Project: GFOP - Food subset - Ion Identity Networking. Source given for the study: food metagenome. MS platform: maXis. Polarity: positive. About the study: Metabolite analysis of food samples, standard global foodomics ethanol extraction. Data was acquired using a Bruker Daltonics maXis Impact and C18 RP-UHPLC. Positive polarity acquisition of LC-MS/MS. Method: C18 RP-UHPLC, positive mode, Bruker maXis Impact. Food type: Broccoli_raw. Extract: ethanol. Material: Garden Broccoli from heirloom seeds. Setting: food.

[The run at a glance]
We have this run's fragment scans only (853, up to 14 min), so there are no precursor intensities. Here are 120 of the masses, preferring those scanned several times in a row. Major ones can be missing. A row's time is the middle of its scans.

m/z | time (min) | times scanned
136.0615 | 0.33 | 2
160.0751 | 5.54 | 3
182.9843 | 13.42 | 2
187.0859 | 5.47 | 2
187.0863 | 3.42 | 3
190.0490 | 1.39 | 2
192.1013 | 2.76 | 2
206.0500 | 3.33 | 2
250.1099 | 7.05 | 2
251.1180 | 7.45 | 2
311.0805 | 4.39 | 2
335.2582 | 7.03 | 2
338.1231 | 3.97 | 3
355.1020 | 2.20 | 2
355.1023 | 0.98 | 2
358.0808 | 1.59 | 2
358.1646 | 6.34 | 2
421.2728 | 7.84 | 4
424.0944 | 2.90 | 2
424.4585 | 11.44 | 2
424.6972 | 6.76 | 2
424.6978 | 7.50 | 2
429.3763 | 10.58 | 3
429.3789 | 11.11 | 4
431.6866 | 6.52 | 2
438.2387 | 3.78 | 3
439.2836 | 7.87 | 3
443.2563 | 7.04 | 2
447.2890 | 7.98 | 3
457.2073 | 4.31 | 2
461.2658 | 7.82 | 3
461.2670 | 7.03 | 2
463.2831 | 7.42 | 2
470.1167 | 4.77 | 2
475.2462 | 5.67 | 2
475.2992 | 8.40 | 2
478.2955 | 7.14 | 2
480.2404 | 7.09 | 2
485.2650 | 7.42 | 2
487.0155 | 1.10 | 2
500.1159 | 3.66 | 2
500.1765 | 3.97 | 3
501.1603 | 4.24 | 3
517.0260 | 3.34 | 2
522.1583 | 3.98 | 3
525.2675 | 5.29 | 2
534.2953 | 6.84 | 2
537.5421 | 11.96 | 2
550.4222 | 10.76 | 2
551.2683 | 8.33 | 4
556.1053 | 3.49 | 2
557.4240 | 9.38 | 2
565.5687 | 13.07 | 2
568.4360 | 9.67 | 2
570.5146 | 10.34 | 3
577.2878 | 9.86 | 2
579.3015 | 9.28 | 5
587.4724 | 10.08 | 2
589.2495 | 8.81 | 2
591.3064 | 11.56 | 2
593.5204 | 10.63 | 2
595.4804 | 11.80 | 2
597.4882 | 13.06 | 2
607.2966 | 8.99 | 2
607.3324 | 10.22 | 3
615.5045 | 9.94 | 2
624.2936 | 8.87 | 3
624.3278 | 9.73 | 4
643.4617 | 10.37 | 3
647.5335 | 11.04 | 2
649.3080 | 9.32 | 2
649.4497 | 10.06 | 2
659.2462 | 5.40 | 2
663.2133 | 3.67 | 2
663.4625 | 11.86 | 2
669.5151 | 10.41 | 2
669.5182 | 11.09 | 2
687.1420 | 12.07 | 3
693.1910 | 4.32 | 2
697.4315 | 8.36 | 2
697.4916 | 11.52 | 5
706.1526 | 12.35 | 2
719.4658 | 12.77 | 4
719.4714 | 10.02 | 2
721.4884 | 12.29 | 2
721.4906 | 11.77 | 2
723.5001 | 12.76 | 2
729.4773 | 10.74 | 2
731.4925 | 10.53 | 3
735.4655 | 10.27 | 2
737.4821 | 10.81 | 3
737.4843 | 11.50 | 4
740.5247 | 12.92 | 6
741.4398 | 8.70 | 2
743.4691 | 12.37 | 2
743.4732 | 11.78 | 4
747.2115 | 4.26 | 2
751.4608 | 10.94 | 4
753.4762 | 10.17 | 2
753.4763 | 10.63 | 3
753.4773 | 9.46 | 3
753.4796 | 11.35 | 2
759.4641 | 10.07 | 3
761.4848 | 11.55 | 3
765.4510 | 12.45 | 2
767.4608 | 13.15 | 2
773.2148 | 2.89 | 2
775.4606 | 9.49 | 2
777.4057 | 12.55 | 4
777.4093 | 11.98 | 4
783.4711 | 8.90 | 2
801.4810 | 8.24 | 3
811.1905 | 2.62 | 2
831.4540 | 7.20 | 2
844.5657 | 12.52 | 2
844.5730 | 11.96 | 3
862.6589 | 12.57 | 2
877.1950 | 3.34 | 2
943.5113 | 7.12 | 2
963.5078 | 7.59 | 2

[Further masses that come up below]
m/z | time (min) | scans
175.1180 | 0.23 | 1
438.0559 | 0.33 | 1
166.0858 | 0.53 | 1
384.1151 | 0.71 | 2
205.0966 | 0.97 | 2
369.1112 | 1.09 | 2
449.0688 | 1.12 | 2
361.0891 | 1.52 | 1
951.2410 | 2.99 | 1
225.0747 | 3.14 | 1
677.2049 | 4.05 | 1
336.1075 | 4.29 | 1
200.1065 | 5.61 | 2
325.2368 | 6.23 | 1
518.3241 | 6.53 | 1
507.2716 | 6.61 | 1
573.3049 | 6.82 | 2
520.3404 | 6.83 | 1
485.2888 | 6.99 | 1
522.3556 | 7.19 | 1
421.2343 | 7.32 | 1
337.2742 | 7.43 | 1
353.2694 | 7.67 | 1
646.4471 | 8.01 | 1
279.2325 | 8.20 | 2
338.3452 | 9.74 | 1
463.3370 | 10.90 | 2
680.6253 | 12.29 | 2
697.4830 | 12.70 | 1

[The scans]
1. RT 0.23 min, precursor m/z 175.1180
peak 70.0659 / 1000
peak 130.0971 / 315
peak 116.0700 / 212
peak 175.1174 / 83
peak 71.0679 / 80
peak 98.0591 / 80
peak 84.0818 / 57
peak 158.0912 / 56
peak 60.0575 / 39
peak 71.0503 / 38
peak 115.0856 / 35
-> [M+H]+ of C6H14N4O2, probably Arginine, NC(N)=NCCCC(N)C(=O)O. (p = 0.85).
Chance of each structure for C6H14N4O2 [M+H]+: Arginine, NC(N)=NCCCC(N)C(=O)O 85%; something else 15%
Peaks: 175.1174 C6H15N4O2+ (precursor); 158.0912 C6H12N3O2+ loss of NH3; 130.0971 C5H12N3O+ loss of CH3NO; 116.0700 C5H10NO2+ (piece *CCCC(N)C(=O)O); 98.0591 C5H8NO+ loss of CH7N3O; 84.0818 C5H10N+ loss of CH5N3O2; 70.0659 C4H8N+ loss of C2H7N3O2

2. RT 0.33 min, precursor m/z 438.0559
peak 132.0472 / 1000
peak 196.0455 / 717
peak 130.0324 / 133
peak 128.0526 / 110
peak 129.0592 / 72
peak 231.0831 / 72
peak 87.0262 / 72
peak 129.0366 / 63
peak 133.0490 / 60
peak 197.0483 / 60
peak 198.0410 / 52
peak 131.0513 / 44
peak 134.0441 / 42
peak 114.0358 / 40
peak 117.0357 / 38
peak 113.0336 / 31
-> Glucoraphanin, C12H23NO10S3, [M+H]+, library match (level 2). SMILES CS(=O)CCCCC(=NOS(=O)(=O)O)SC1OC(CO)C(O)C(O)C1O. Class: Organooxygen compounds.
Peaks: 132.0472 C5H10NOS+; 131.0513 C6H11OS+; 130.0324 C5H8NOS+; 129.0366 C6H9OS+; 128.0526 C6H10NS+; 117.0357 C5H9OS+; 114.0358 C5H8NS+; 87.0262 C4H7S+

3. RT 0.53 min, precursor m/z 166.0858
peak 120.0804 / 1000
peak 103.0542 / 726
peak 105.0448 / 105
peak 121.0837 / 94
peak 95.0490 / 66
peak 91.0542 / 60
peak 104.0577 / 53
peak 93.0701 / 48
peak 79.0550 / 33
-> [M+H]+, C9H11NO2, NC(Cc1ccccc1)C(=O)O, Phenylalanine [level 2] Regioisomers cannot be ruled out by MS2. (Organic acids and derivatives > Carboxylic acids and derivatives).
Peaks: 120.0804 C8H10N+ phenylalanine immonium; 103.0542 C8H7+ loss of CH5NO2; 95.0490 C6H7O+ loss of C3H5NO; 93.0701 C7H9+ (piece *Cc1ccccc1); 91.0542 C7H7+ benzyl/tropylium; 79.0550 C6H7+ (piece *c1ccccc1)

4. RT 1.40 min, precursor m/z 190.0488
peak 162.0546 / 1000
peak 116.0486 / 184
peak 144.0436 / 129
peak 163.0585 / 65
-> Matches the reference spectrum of Kynurenic acid. Formula C10H7NO3, ion [M+H]+, structure O=C(O)c1cc(=O)c2ccccc2[nH]1. Alternative with the same formula: 1-oxo-1,2-dihydroisoquinoline-3-carboxylic acid (O=C(O)c1cc2ccccc2c(=O)[nH]1). Compound class: Organoheterocyclic compounds > Quinolines and derivatives.
Peaks: 162.0546 C9H8NO2+ loss of CO; 144.0436 C9H6NO+ loss of CH2O2; 116.0486 C8H6N+ loss of C2H2O3

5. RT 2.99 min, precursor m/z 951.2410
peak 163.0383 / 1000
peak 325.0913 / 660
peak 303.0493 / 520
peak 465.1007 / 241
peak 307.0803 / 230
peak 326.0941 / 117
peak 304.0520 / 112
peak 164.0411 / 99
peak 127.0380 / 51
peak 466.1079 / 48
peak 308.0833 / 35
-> [M+H]+ of C42H46O25; a weak lead is O=C(C=Cc1ccc(O)c(O)c1)OCC1OC(OC2C(Oc3c(-c4ccc(O)c(O)c4)oc4cc(OC5OC(CO)C(O)C(O)C5O)cc(O)c4c3=O)OC(CO)C(O)C2O)C(O)C(O)C1O or something close to it. (p = 0.53). Likely class: Flavonoids.
Chance of each structure for C42H46O25 [M+H]+: O=C(C=Cc1ccc(O)c(O)c1)OCC1OC(OC2C(Oc3c(-c4ccc(O)c(O)c4)oc4cc(OC5OC(CO)C(O)C(O)C5O)cc(O)c4c3=O)OC(CO)C(O)C2O)C(O)C(O)C1O 17%; Quercetin 3-(2-caffeoylsophoroside) 7-glucoside, O=C(C=Cc1ccc(O)c(O)c1)OC1C(OC2C(Oc3c(-c4ccc(O)c(O)c4)oc4cc(OC5OC(CO)C(O)C(O)C5O)cc(O)c4c3=O)OC(CO)C(O)C2O)OC(CO)C(O)C1O 8%; O=C(C=Cc1ccc(O)c(O)c1)OCC1OC(Oc2c(-c3ccc(O)c(O)c3)oc3cc(OC4OC(CO)C(O)C(O)C4O)cc(O)c3c2=O)C(OC2OC(CO)C(O)C(O)C2O)C(O)C1O (in silico) 4%; something else 71%
Peaks: 465.1007 C21H21O12+; 325.0913 C15H17O8+; 307.0803 C15H15O7+; 303.0493 C15H11O7+; 163.0383 C9H7O3+; 127.0380 C6H7O3+

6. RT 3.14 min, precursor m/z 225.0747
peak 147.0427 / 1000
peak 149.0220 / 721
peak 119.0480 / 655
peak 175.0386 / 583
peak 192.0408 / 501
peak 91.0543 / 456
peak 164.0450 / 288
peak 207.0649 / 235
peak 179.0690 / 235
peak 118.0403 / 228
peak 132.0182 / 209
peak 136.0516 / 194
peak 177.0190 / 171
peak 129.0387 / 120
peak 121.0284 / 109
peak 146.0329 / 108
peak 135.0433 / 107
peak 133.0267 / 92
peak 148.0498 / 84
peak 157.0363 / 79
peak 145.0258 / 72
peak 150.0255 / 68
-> [M+H]+ of C11H12O5. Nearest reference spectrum Sinapic acid, COc1cc(C=CC(=O)O)cc(OC)c1O; the fit is partial, so an isomer is as likely.
Peaks: 207.0649 C11H11O4+ loss of H2O; 179.0690 C10H11O3+ loss of CH2O2; 177.0190 C9H5O4+; 175.0386 C10H7O3+; 149.0220 C8H5O3+ loss of C3H8O2; 147.0427 C9H7O2+ loss of C2H6O3; 135.0433 C8H7O2+ loss of C3H6O3; 133.0267 C8H5O2+ loss of C3H8O3; 121.0284 C7H5O2+ loss of C4H8O3; 119.0480 C8H7O+ loss of C3H6O4; 91.0543 C7H7+ loss of C4H6O5

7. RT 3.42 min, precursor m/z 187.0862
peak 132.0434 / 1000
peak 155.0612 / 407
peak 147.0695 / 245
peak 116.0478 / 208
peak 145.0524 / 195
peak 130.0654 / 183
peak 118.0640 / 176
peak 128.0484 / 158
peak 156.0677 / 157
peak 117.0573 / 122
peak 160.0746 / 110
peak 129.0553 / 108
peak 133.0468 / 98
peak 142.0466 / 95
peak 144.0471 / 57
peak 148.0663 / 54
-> [M+H]+ of C11H10N2O; a weak lead is Caulilexin C, COn1cc(CC#N)c2ccccc21 or something close to it. (p = 0.51). Likely class: Indoles and derivatives.
Chance of each structure for C11H10N2O [M+H]+: Caulilexin C, COn1cc(CC#N)c2ccccc21 33%; something else 67%
Peaks: 160.0746 C10H10NO+ loss of HCN; 155.0612 C10H7N2+ loss of CH4O; 132.0434 C8H6NO+ loss of C3H5N; 130.0654 C9H8N+ loss of C2H3NO; 128.0484 C9H6N+ loss of C2H5NO; 118.0640 C8H8N+ loss of C3H3NO; 116.0478 C8H6N+ loss of C3H5NO

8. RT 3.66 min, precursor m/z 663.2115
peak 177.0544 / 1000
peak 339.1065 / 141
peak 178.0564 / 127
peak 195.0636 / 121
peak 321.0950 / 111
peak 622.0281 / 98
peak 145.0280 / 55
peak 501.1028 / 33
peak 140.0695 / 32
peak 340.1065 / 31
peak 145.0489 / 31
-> [M+H-H2O]+ of C28H40O19; a weak lead is COc1cc(C=CC(=O)OCC2OC(OC3(CO)OC(CO)C(O)C3O)C(O)C(O)C2OC2OC(CO)C(O)C(O)C2O)ccc1O or something close to it. (p = 0.51).
Peaks: 339.1065 C16H19O8+; 321.0950 C16H17O7+; 195.0636 C10H11O4+; 177.0544 C10H9O3+; 145.0280 C9H5O2+

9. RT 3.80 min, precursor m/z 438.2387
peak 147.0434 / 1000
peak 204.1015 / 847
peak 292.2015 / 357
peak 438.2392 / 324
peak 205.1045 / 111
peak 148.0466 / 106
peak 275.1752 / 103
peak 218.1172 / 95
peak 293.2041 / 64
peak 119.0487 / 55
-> Level 2: Dicoumaroyl Spermidine | C25H31N3O4 | [M+H]+ | O=C(C=Cc1ccc(O)cc1)NCCCCNCCCNC(=O)C=Cc1ccc(O)cc1 Isomers are not excluded.
Peaks: 438.2392 C25H32N3O4+ (precursor); 292.2015 C16H26N3O2+ loss of C9H6O2; 275.1752 C16H23N2O2+ loss of C9H9NO2; 204.1015 C12H14NO2+ (piece *CCCNC(=O)C=Cc1ccc(O)cc1); 147.0434 C9H7O2+ coumaroyl acylium; 119.0487 C8H7O+ (piece *C=Cc1ccc(O)cc1)

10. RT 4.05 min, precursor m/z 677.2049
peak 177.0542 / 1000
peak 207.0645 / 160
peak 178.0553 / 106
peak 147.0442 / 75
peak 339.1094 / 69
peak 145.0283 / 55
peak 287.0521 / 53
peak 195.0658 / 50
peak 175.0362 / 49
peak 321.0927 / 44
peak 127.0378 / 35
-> helonioside A, COc1cc(C=CC(=O)OCC2OC(CO)(OC3OC(CO)C(O)C(O)C3O)C(OC(=O)C=Cc3ccc(O)c(OC)c3)C2O)ccc1O or a close isomer (C32H38O17, [M+H-H2O]+). (p = 0.91). Likely class: Cinnamic acids and derivatives.
Peaks: 339.1094 C16H19O8+; 321.0927 C23H13O2+; 287.0521 C15H11O6+; 207.0645 C11H11O4+; 195.0658 C10H11O4+; 177.0542 C10H9O3+; 147.0442 C9H7O2+; 145.0283 C9H5O2+

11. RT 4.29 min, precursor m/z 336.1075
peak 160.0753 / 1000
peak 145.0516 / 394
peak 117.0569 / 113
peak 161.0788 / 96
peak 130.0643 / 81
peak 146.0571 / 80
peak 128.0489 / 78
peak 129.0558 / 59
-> [M+H]+ of C16H17NO7; a weak lead is COn1cc(CC2(O)C(=O)OC3C(O)COC32O)c2ccccc21 or something close to it. (p = 0.53).
Peaks: 160.0753 C10H10NO+ loss of C6H8O6; 130.0643 C9H8N+; 129.0558 C6H9O3+; 128.0489 C9H6N+

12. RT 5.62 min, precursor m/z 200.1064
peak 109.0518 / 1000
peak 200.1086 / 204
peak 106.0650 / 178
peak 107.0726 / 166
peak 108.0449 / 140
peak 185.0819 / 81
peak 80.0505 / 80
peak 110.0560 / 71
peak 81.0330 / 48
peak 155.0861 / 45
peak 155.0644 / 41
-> [M+H]+ of C13H13NO; a weak lead is 3-(4-methylanilino)phenol, Cc1ccc(Nc2cccc(O)c2)cc1 or something close to it. (p = 0.51).
Peaks: 200.1086 C13H14NO+ (precursor); 155.0861 C12H11+ loss of CH3NO; 108.0449 C6H6NO+ loss of C7H8; 106.0650 C7H8N+ loss of C6H6O; 81.0330 C5H5O+ loss of C8H9N; 80.0505 C5H6N+ loss of C8H8O

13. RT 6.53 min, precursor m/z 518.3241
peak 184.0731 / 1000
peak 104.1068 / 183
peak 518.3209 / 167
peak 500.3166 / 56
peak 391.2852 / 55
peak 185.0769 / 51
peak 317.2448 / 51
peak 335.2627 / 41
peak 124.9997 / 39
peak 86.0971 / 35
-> Lipid: LPC 18:3 (C26H48NO7P, [M+H]+). The chain is known only by its carbons and double bonds.
Peaks: 518.3209 C26H49NO7P+ (precursor); 500.3166 C26H47NO6P+ loss of H2O; 391.2852 C24H39O4+; 317.2448 C21H33O2+; 184.0731 C5H15NO4P+; 104.1068 C5H14NO+

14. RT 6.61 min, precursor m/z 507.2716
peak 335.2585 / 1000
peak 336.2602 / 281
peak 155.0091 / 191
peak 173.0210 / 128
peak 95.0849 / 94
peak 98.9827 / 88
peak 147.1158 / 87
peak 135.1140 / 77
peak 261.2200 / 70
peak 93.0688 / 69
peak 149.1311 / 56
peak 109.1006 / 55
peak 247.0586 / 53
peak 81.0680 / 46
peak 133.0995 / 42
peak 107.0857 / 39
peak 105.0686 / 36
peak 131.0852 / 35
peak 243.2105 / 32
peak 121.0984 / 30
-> Probably LPG 18:3, C24H43O9P, as [M+H]+. (p = 0.75).
Peaks: 335.2585 C21H35O3+ loss of C3H9O6P; 261.2200 C18H29O+; 173.0210 C3H10O6P+; 155.0091 C3H8O5P+; 149.1311 C11H17+; 147.1158 C11H15+; 133.0995 C10H13+; 109.1006 C8H13+; 98.9827 H4O4P+; 95.0849 C7H11+; 93.0688 C7H9+

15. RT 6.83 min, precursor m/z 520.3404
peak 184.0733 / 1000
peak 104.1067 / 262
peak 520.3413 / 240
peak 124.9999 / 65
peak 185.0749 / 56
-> LPC 18:2, C26H50NO7P, [M+H]+; lysophosphatidylcholine by its class-specific fragments.
Peaks: 520.3413 C26H51NO7P+ (precursor); 184.0733 C5H15NO4P+; 124.9999 C2H6O4P+; 104.1067 C5H14NO+

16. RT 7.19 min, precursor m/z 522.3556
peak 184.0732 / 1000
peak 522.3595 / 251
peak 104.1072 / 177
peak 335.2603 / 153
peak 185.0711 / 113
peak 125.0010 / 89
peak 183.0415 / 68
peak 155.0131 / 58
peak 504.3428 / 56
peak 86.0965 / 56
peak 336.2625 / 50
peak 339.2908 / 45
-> [M+H]+ of LPC 18:1, C26H52NO7P (rule-based lipid annotation). Double-bond position and branching are not determined.
Peaks: 522.3595 C26H53NO7P+ (precursor); 504.3428 C26H51NO6P+ loss of H2O; 339.2908 C21H39O3+ loss of C5H14NO4P; 184.0732 C5H15NO4P+; 183.0415 C5H12O5P+; 125.0010 C2H6O4P+; 104.1072 C5H14NO+; 86.0965 C5H12N+

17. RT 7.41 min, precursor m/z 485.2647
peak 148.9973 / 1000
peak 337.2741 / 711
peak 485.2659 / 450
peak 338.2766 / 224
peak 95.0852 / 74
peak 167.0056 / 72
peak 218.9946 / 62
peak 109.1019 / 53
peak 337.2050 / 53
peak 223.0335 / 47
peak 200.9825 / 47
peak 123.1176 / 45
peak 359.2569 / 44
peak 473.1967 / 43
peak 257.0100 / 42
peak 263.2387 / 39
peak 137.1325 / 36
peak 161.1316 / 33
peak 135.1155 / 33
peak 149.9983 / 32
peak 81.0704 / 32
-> [M+Na]+ of C23H43O7P; a weak lead is CCCCCC=CCC=CCCCCCCCC(=O)OCC(O)COP(=O)(O)OCC or something close to it. (p = 0.52). Likely class: Glycerophospholipids.
Chance of each structure for C23H43O7P [M+Na]+: CCCCCC=CCC=CCCCCCCCC(=O)OCC(O)COP(=O)(O)OCC 35%; CCCCCC=CCC=CCCCCCCCC(=O)OCC(O)COP(=O)(OC)OC (in silico) 7%; something else 58%
Peaks: 485.2659 C23H43NaO7P+ (precursor); 359.2569 C21H36NaO3+ loss of C2H7O4P; 337.2741 C21H37O3+ loss of C2H6NaO4P; 223.0335 C5H13NaO6P+; 148.9973 C2H7NaO4P+; 123.1176 C9H15+; 109.1019 C8H13+; 95.0852 C7H11+

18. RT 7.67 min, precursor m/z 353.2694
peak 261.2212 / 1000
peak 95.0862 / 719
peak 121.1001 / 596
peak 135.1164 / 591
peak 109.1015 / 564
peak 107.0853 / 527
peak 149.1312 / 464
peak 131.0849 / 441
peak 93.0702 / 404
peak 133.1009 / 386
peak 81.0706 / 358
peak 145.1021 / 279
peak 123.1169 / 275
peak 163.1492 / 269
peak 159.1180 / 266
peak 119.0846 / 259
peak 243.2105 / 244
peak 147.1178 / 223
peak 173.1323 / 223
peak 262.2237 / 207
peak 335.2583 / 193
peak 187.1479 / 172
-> Lipid MG 18:3 (C21H36O4, [M+H]+); chains and positions are not fixed. (p = 0.92).
Peaks: 335.2583 C21H35O3+ loss of H2O; 261.2212 C18H29O+ loss of C3H8O3; 243.2105 C18H27+; 187.1479 C14H19+; 173.1323 C13H17+; 163.1492 C12H19+ loss of C9H18O4; 159.1180 C12H15+; 149.1312 C11H17+; 147.1178 C11H15+; 145.1021 C11H13+; 135.1164 C10H15+; 133.1009 C10H13+; 131.0849 C10H11+; 123.1169 C9H15+; 121.1001 C9H13+; 119.0846 C9H11+; 109.1015 C8H13+; 107.0853 C8H11+; 95.0862 C7H11+; 93.0702 C7H9+; 81.0706 C6H9+

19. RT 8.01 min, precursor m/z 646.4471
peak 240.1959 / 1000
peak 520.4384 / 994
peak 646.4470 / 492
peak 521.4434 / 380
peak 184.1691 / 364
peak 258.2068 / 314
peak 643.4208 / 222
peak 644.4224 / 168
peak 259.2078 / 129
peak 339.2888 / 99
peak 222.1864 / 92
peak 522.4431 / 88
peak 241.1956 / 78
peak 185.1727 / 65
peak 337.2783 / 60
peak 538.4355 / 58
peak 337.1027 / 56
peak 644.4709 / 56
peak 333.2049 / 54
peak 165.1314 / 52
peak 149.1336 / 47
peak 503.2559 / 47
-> A weak lead: PC 26:2, C34H64NO8P, [M+H]+. (p = 0.61).
Peaks: 646.4470 C34H65NO8P+ (precursor); 520.4384 C32H58NO4+ loss of C2H7O4P; 339.2888 C21H39O3+; 333.2049 C20H29O4+; 258.2068 C14H28NO3+; 241.1956 C18H25+; 240.1959 C14H26NO2+; 222.1864 C14H24NO+; 184.1691 C11H22NO+; 149.1336 C11H17+

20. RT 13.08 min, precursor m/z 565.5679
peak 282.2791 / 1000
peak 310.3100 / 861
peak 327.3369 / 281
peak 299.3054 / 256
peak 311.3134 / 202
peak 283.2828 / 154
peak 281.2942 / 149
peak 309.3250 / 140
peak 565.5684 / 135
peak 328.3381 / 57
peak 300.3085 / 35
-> Likely N-[2-(hexadecanoylamino)ethyl]octadecanamide, CCCCCCCCCCCCCCCCCC(=O)NCCNC(=O)CCCCCCCCCCCCCCC or a close isomer (C36H72N2O2, [M+H]+). (p = 0.73). Likely class: Fatty Acyls.
Peaks: 565.5684 C36H73N2O2+ (precursor); 327.3369 C20H43N2O+; 310.3100 C20H40NO+; 309.3250 C20H41N2+; 299.3054 C18H39N2O+; 282.2791 C18H36NO+; 281.2942 C18H37N2+

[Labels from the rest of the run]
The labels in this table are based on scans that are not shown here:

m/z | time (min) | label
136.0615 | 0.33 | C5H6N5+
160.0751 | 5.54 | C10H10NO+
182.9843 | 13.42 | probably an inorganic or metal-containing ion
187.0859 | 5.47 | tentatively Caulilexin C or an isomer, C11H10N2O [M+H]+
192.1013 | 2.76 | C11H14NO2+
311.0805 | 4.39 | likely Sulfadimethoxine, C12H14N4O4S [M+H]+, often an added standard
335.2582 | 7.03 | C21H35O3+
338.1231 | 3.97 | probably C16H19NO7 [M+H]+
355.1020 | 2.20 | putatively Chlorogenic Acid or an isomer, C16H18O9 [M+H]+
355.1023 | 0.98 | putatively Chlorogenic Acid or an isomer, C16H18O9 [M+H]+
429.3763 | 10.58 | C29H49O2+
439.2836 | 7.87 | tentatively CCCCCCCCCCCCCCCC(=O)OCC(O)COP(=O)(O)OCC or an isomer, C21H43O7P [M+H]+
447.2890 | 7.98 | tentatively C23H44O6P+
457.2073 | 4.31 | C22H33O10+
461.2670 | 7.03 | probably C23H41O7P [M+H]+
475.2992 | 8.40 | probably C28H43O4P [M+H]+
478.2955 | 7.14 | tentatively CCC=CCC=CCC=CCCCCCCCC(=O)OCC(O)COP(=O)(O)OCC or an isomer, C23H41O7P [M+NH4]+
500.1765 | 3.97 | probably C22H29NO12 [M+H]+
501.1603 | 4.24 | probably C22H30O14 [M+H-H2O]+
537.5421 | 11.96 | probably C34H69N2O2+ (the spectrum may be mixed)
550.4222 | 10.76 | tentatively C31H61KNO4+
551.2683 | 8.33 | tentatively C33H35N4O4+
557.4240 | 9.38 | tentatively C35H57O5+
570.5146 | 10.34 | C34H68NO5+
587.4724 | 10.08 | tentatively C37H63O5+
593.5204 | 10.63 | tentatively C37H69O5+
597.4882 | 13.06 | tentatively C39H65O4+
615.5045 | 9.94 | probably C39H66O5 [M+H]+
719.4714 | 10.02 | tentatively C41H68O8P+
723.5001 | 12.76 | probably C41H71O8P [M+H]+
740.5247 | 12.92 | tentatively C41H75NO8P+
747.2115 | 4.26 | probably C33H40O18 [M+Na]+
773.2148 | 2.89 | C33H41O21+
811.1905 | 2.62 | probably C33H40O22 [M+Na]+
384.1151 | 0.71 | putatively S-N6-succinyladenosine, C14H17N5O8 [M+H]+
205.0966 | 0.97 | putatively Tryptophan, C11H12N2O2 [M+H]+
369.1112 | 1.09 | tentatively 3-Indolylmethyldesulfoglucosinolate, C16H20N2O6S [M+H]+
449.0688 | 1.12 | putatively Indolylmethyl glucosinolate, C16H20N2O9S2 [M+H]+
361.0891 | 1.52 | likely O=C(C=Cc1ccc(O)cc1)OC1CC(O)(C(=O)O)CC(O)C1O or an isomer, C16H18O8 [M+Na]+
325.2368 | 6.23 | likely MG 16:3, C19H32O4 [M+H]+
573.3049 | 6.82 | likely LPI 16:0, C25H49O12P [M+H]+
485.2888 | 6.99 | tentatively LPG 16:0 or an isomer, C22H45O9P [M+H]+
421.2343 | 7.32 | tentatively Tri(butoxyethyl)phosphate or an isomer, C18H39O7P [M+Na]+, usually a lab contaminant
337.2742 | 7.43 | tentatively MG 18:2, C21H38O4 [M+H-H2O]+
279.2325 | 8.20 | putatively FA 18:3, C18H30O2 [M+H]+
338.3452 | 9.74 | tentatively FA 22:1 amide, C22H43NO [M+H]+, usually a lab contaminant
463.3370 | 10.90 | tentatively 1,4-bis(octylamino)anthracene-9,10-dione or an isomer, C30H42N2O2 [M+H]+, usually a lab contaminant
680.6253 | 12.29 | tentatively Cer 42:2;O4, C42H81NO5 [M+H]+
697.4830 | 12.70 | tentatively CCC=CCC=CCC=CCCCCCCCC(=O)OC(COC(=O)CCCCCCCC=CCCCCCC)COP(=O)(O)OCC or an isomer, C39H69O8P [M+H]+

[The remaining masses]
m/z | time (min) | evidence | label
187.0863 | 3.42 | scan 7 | tentatively Caulilexin C or an isomer, C11H10N2O [M+H]+
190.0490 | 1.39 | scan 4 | putatively Kynurenic acid or an isomer, C10H7NO3 [M+H]+
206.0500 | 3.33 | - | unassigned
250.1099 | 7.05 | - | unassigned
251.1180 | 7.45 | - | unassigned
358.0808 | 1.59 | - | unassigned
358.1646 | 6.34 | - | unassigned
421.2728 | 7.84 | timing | probably [M+H-H2O]+ of the molecule that gives 439.2836 (tentatively CCCCCCCCCCCCCCCC(=O)OCC(O)COP(=O)(O)OCC or an isomer)
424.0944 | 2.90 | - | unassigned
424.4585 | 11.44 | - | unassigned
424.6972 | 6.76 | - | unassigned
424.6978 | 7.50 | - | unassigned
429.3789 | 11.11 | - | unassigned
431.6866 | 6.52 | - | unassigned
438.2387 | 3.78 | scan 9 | putatively Dicoumaroyl Spermidine, C25H31N3O4 [M+H]+
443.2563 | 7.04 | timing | probably [M+H-H2O]+ of the molecule that gives 461.2670 (C23H41O7P)
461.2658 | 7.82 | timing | probably [M+Na]+ of the molecule that gives 439.2836 (tentatively CCCCCCCCCCCCCCCC(=O)OCC(O)COP(=O)(O)OCC or an isomer)
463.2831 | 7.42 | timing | probably [M+H]+ of the molecule that gives 485.2650 (tentatively CCCCCC=CCC=CCCCCCCCC(=O)OCC(O)COP(=O)(O)OCC or an isomer)
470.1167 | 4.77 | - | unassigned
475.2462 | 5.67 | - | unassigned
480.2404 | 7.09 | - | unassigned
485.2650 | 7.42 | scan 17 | tentatively CCCCCC=CCC=CCCCCCCCC(=O)OCC(O)COP(=O)(O)OCC or an isomer, C23H43O7P [M+Na]+
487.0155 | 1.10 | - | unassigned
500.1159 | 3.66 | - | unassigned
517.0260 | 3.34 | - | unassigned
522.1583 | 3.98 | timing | probably [M+Na]+ of the molecule that gives 500.1765 (C22H29NO12)
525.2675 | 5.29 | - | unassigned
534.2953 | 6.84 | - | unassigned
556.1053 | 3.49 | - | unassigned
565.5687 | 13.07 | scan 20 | likely N-[2-(hexadecanoylamino)ethyl]octadecanamide or an isomer, C36H72N2O2 [M+H]+, usually a lab contaminant
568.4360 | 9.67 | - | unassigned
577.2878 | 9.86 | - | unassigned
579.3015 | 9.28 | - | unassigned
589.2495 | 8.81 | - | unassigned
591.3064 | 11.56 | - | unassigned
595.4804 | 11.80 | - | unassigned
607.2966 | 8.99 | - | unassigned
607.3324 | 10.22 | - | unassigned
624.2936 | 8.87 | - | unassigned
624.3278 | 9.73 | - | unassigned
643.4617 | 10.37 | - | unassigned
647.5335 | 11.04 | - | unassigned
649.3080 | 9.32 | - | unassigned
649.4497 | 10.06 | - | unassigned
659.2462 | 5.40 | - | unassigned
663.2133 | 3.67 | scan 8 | tentatively COc1cc(C=CC(=O)OCC2OC(OC3(CO)OC(CO)C(O)C3O)C(O)C(O)C2OC2OC(CO)C(O)C(O)C2O)ccc1O or an isomer, C28H40O19 [M+H-H2O]+
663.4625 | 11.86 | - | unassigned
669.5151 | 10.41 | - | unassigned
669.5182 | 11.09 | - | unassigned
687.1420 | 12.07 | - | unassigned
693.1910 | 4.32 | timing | probably [2M+Na]+ of the molecule that gives 336.1075 (tentatively COn1cc(CC2(O)C(=O)OC3C(O)COC32O)c2ccccc21 or an isomer)
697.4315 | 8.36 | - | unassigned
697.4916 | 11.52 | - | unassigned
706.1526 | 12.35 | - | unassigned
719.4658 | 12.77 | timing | probably [M+Na]+ of the molecule that gives 697.4830 (C39H69O8P)
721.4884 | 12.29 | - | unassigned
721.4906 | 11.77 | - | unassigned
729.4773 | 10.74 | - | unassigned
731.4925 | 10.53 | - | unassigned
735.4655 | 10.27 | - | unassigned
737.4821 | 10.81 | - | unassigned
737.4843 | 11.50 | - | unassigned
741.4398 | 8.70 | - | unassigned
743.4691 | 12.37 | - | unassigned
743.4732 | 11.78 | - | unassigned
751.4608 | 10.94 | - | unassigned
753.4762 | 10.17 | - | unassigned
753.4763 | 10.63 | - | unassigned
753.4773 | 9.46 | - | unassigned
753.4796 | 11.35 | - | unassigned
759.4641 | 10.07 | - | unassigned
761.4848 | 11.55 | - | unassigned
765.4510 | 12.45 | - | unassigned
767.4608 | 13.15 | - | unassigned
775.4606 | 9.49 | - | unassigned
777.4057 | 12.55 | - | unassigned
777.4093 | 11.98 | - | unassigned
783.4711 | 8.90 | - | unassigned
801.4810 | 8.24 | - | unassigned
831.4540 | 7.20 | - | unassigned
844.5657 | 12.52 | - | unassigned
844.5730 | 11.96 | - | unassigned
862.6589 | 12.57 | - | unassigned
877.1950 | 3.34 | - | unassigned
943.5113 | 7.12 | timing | probably [2M+Na]+ of the molecule that gives 478.2955 (tentatively CCC=CCC=CCC=CCCCCCCCC(=O)OCC(O)COP(=O)(O)OCC or an isomer)
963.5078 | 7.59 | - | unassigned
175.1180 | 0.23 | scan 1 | likely Arginine, C6H14N4O2 [M+H]+
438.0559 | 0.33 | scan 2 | putatively Glucoraphanin, C12H23NO10S3 [M+H]+
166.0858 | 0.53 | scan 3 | putatively Phenylalanine, C9H11NO2 [M+H]+
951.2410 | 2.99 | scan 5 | tentatively O=C(C=Cc1ccc(O)c(O)c1)OCC1OC(OC2C(Oc3c(-c4ccc(O)c(O)c4)oc4cc(OC5OC(CO)C(O)C(O)C5O)cc(O)c4c3=O)OC(CO)C(O)C2O)C(O)C(O)C1O or an isomer, C42H46O25 [M+H]+
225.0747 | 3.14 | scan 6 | tentatively Sinapic acid or an isomer, C11H12O5 [M+H]+
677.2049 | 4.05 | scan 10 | helonioside A or an isomer, C32H38O17 [M+H-H2O]+
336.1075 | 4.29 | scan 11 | tentatively COn1cc(CC2(O)C(=O)OC3C(O)COC32O)c2ccccc21 or an isomer, C16H17NO7 [M+H]+
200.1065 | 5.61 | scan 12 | tentatively 3-(4-methylanilino)phenol or an isomer, C13H13NO [M+H]+
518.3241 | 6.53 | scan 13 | LPC 18:3, C26H48NO7P [M+H]+
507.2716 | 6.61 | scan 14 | likely LPG 18:3, C24H43O9P [M+H]+
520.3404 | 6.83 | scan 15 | LPC 18:2, C26H50NO7P [M+H]+
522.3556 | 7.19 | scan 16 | LPC 18:1, C26H52NO7P [M+H]+
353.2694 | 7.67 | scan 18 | MG 18:3, C21H36O4 [M+H]+
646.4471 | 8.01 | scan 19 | tentatively PC 26:2, C34H64NO8P [M+H]+

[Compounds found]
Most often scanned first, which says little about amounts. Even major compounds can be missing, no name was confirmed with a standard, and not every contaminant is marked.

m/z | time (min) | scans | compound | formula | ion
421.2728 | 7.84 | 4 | tentatively CCCCCCCCCCCCCCCC(=O)OCC(O)COP(=O)(O)OCC or an isomer | C21H43O7P | probably [M+H-H2O]+
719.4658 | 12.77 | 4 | tentatively CCC=CCC=CCC=CCCCCCCCC(=O)OC(COC(=O)CCCCCCCC=CCCCCCC)COP(=O)(O)OCC or an isomer | C39H69O8P | probably [M+Na]+
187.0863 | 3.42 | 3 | tentatively Caulilexin C or an isomer | C11H10N2O | [M+H]+
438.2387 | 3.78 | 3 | putatively Dicoumaroyl Spermidine | C25H31N3O4 | [M+H]+
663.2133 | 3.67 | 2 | tentatively COc1cc(C=CC(=O)OCC2OC(OC3(CO)OC(CO)C(O)C3O)C(O)C(O)C2OC2OC(CO)C(O)C(O)C2O)ccc1O or an isomer | C28H40O19 | [M+H-H2O]+
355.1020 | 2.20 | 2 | putatively Chlorogenic Acid or an isomer | C16H18O9 | [M+H]+
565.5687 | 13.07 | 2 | likely N-[2-(hexadecanoylamino)ethyl]octadecanamide or an isomer, usually a lab contaminant | C36H72N2O2 | [M+H]+
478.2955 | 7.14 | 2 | tentatively CCC=CCC=CCC=CCCCCCCCC(=O)OCC(O)COP(=O)(O)OCC or an isomer | C23H41O7P | [M+NH4]+
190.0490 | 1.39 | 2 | putatively Kynurenic acid or an isomer | C10H7NO3 | [M+H]+
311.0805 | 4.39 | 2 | likely Sulfadimethoxine, often an added standard | C12H14N4O4S | [M+H]+
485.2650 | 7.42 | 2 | tentatively CCCCCC=CCC=CCCCCCCCC(=O)OCC(O)COP(=O)(O)OCC or an isomer | C23H43O7P | [M+Na]+
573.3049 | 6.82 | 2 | likely LPI 16:0 | C25H49O12P | [M+H]+
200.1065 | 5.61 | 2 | tentatively 3-(4-methylanilino)phenol or an isomer | C13H13NO | [M+H]+
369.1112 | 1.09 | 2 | tentatively 3-Indolylmethyldesulfoglucosinolate | C16H20N2O6S | [M+H]+
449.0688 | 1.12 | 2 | putatively Indolylmethyl glucosinolate | C16H20N2O9S2 | [M+H]+
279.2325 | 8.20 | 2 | putatively FA 18:3 | C18H30O2 | [M+H]+
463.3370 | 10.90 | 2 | tentatively 1,4-bis(octylamino)anthracene-9,10-dione or an isomer, usually a lab contaminant | C30H42N2O2 | [M+H]+
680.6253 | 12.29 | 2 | tentatively Cer 42:2;O4 | C42H81NO5 | [M+H]+
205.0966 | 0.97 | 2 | putatively Tryptophan | C11H12N2O2 | [M+H]+
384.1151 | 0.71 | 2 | putatively S-N6-succinyladenosine | C14H17N5O8 | [M+H]+
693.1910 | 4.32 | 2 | tentatively COn1cc(CC2(O)C(=O)OC3C(O)COC32O)c2ccccc21 or an isomer | C16H17NO7 | probably [2M+Na]+
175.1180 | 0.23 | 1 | likely Arginine | C6H14N4O2 | [M+H]+
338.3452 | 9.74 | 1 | tentatively FA 22:1 amide, usually a lab contaminant | C22H43NO | [M+H]+
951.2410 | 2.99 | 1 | tentatively O=C(C=Cc1ccc(O)c(O)c1)OCC1OC(OC2C(Oc3c(-c4ccc(O)c(O)c4)oc4cc(OC5OC(CO)C(O)C(O)C5O)cc(O)c4c3=O)OC(CO)C(O)C2O)C(O)C(O)C1O or an isomer | C42H46O25 | [M+H]+
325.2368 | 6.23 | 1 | likely MG 16:3 | C19H32O4 | [M+H]+
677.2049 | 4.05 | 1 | helonioside A or an isomer | C32H38O17 | [M+H-H2O]+
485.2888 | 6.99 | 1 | tentatively LPG 16:0 or an isomer | C22H45O9P | [M+H]+
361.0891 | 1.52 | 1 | likely O=C(C=Cc1ccc(O)cc1)OC1CC(O)(C(=O)O)CC(O)C1O or an isomer | C16H18O8 | [M+Na]+
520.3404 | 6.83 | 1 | LPC 18:2 | C26H50NO7P | [M+H]+
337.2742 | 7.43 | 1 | tentatively MG 18:2 | C21H38O4 | [M+H-H2O]+
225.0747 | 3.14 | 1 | tentatively Sinapic acid or an isomer | C11H12O5 | [M+H]+
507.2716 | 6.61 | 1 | likely LPG 18:3 | C24H43O9P | [M+H]+
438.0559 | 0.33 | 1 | putatively Glucoraphanin | C12H23NO10S3 | [M+H]+
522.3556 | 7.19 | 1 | LPC 18:1 | C26H52NO7P | [M+H]+
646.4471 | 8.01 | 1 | tentatively PC 26:2 | C34H64NO8P | [M+H]+
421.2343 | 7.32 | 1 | tentatively Tri(butoxyethyl)phosphate or an isomer, usually a lab contaminant | C18H39O7P | [M+Na]+
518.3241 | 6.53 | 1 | LPC 18:3 | C26H48NO7P | [M+H]+
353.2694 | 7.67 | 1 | MG 18:3 | C21H36O4 | [M+H]+
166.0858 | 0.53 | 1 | putatively Phenylalanine | C9H11NO2 | [M+H]+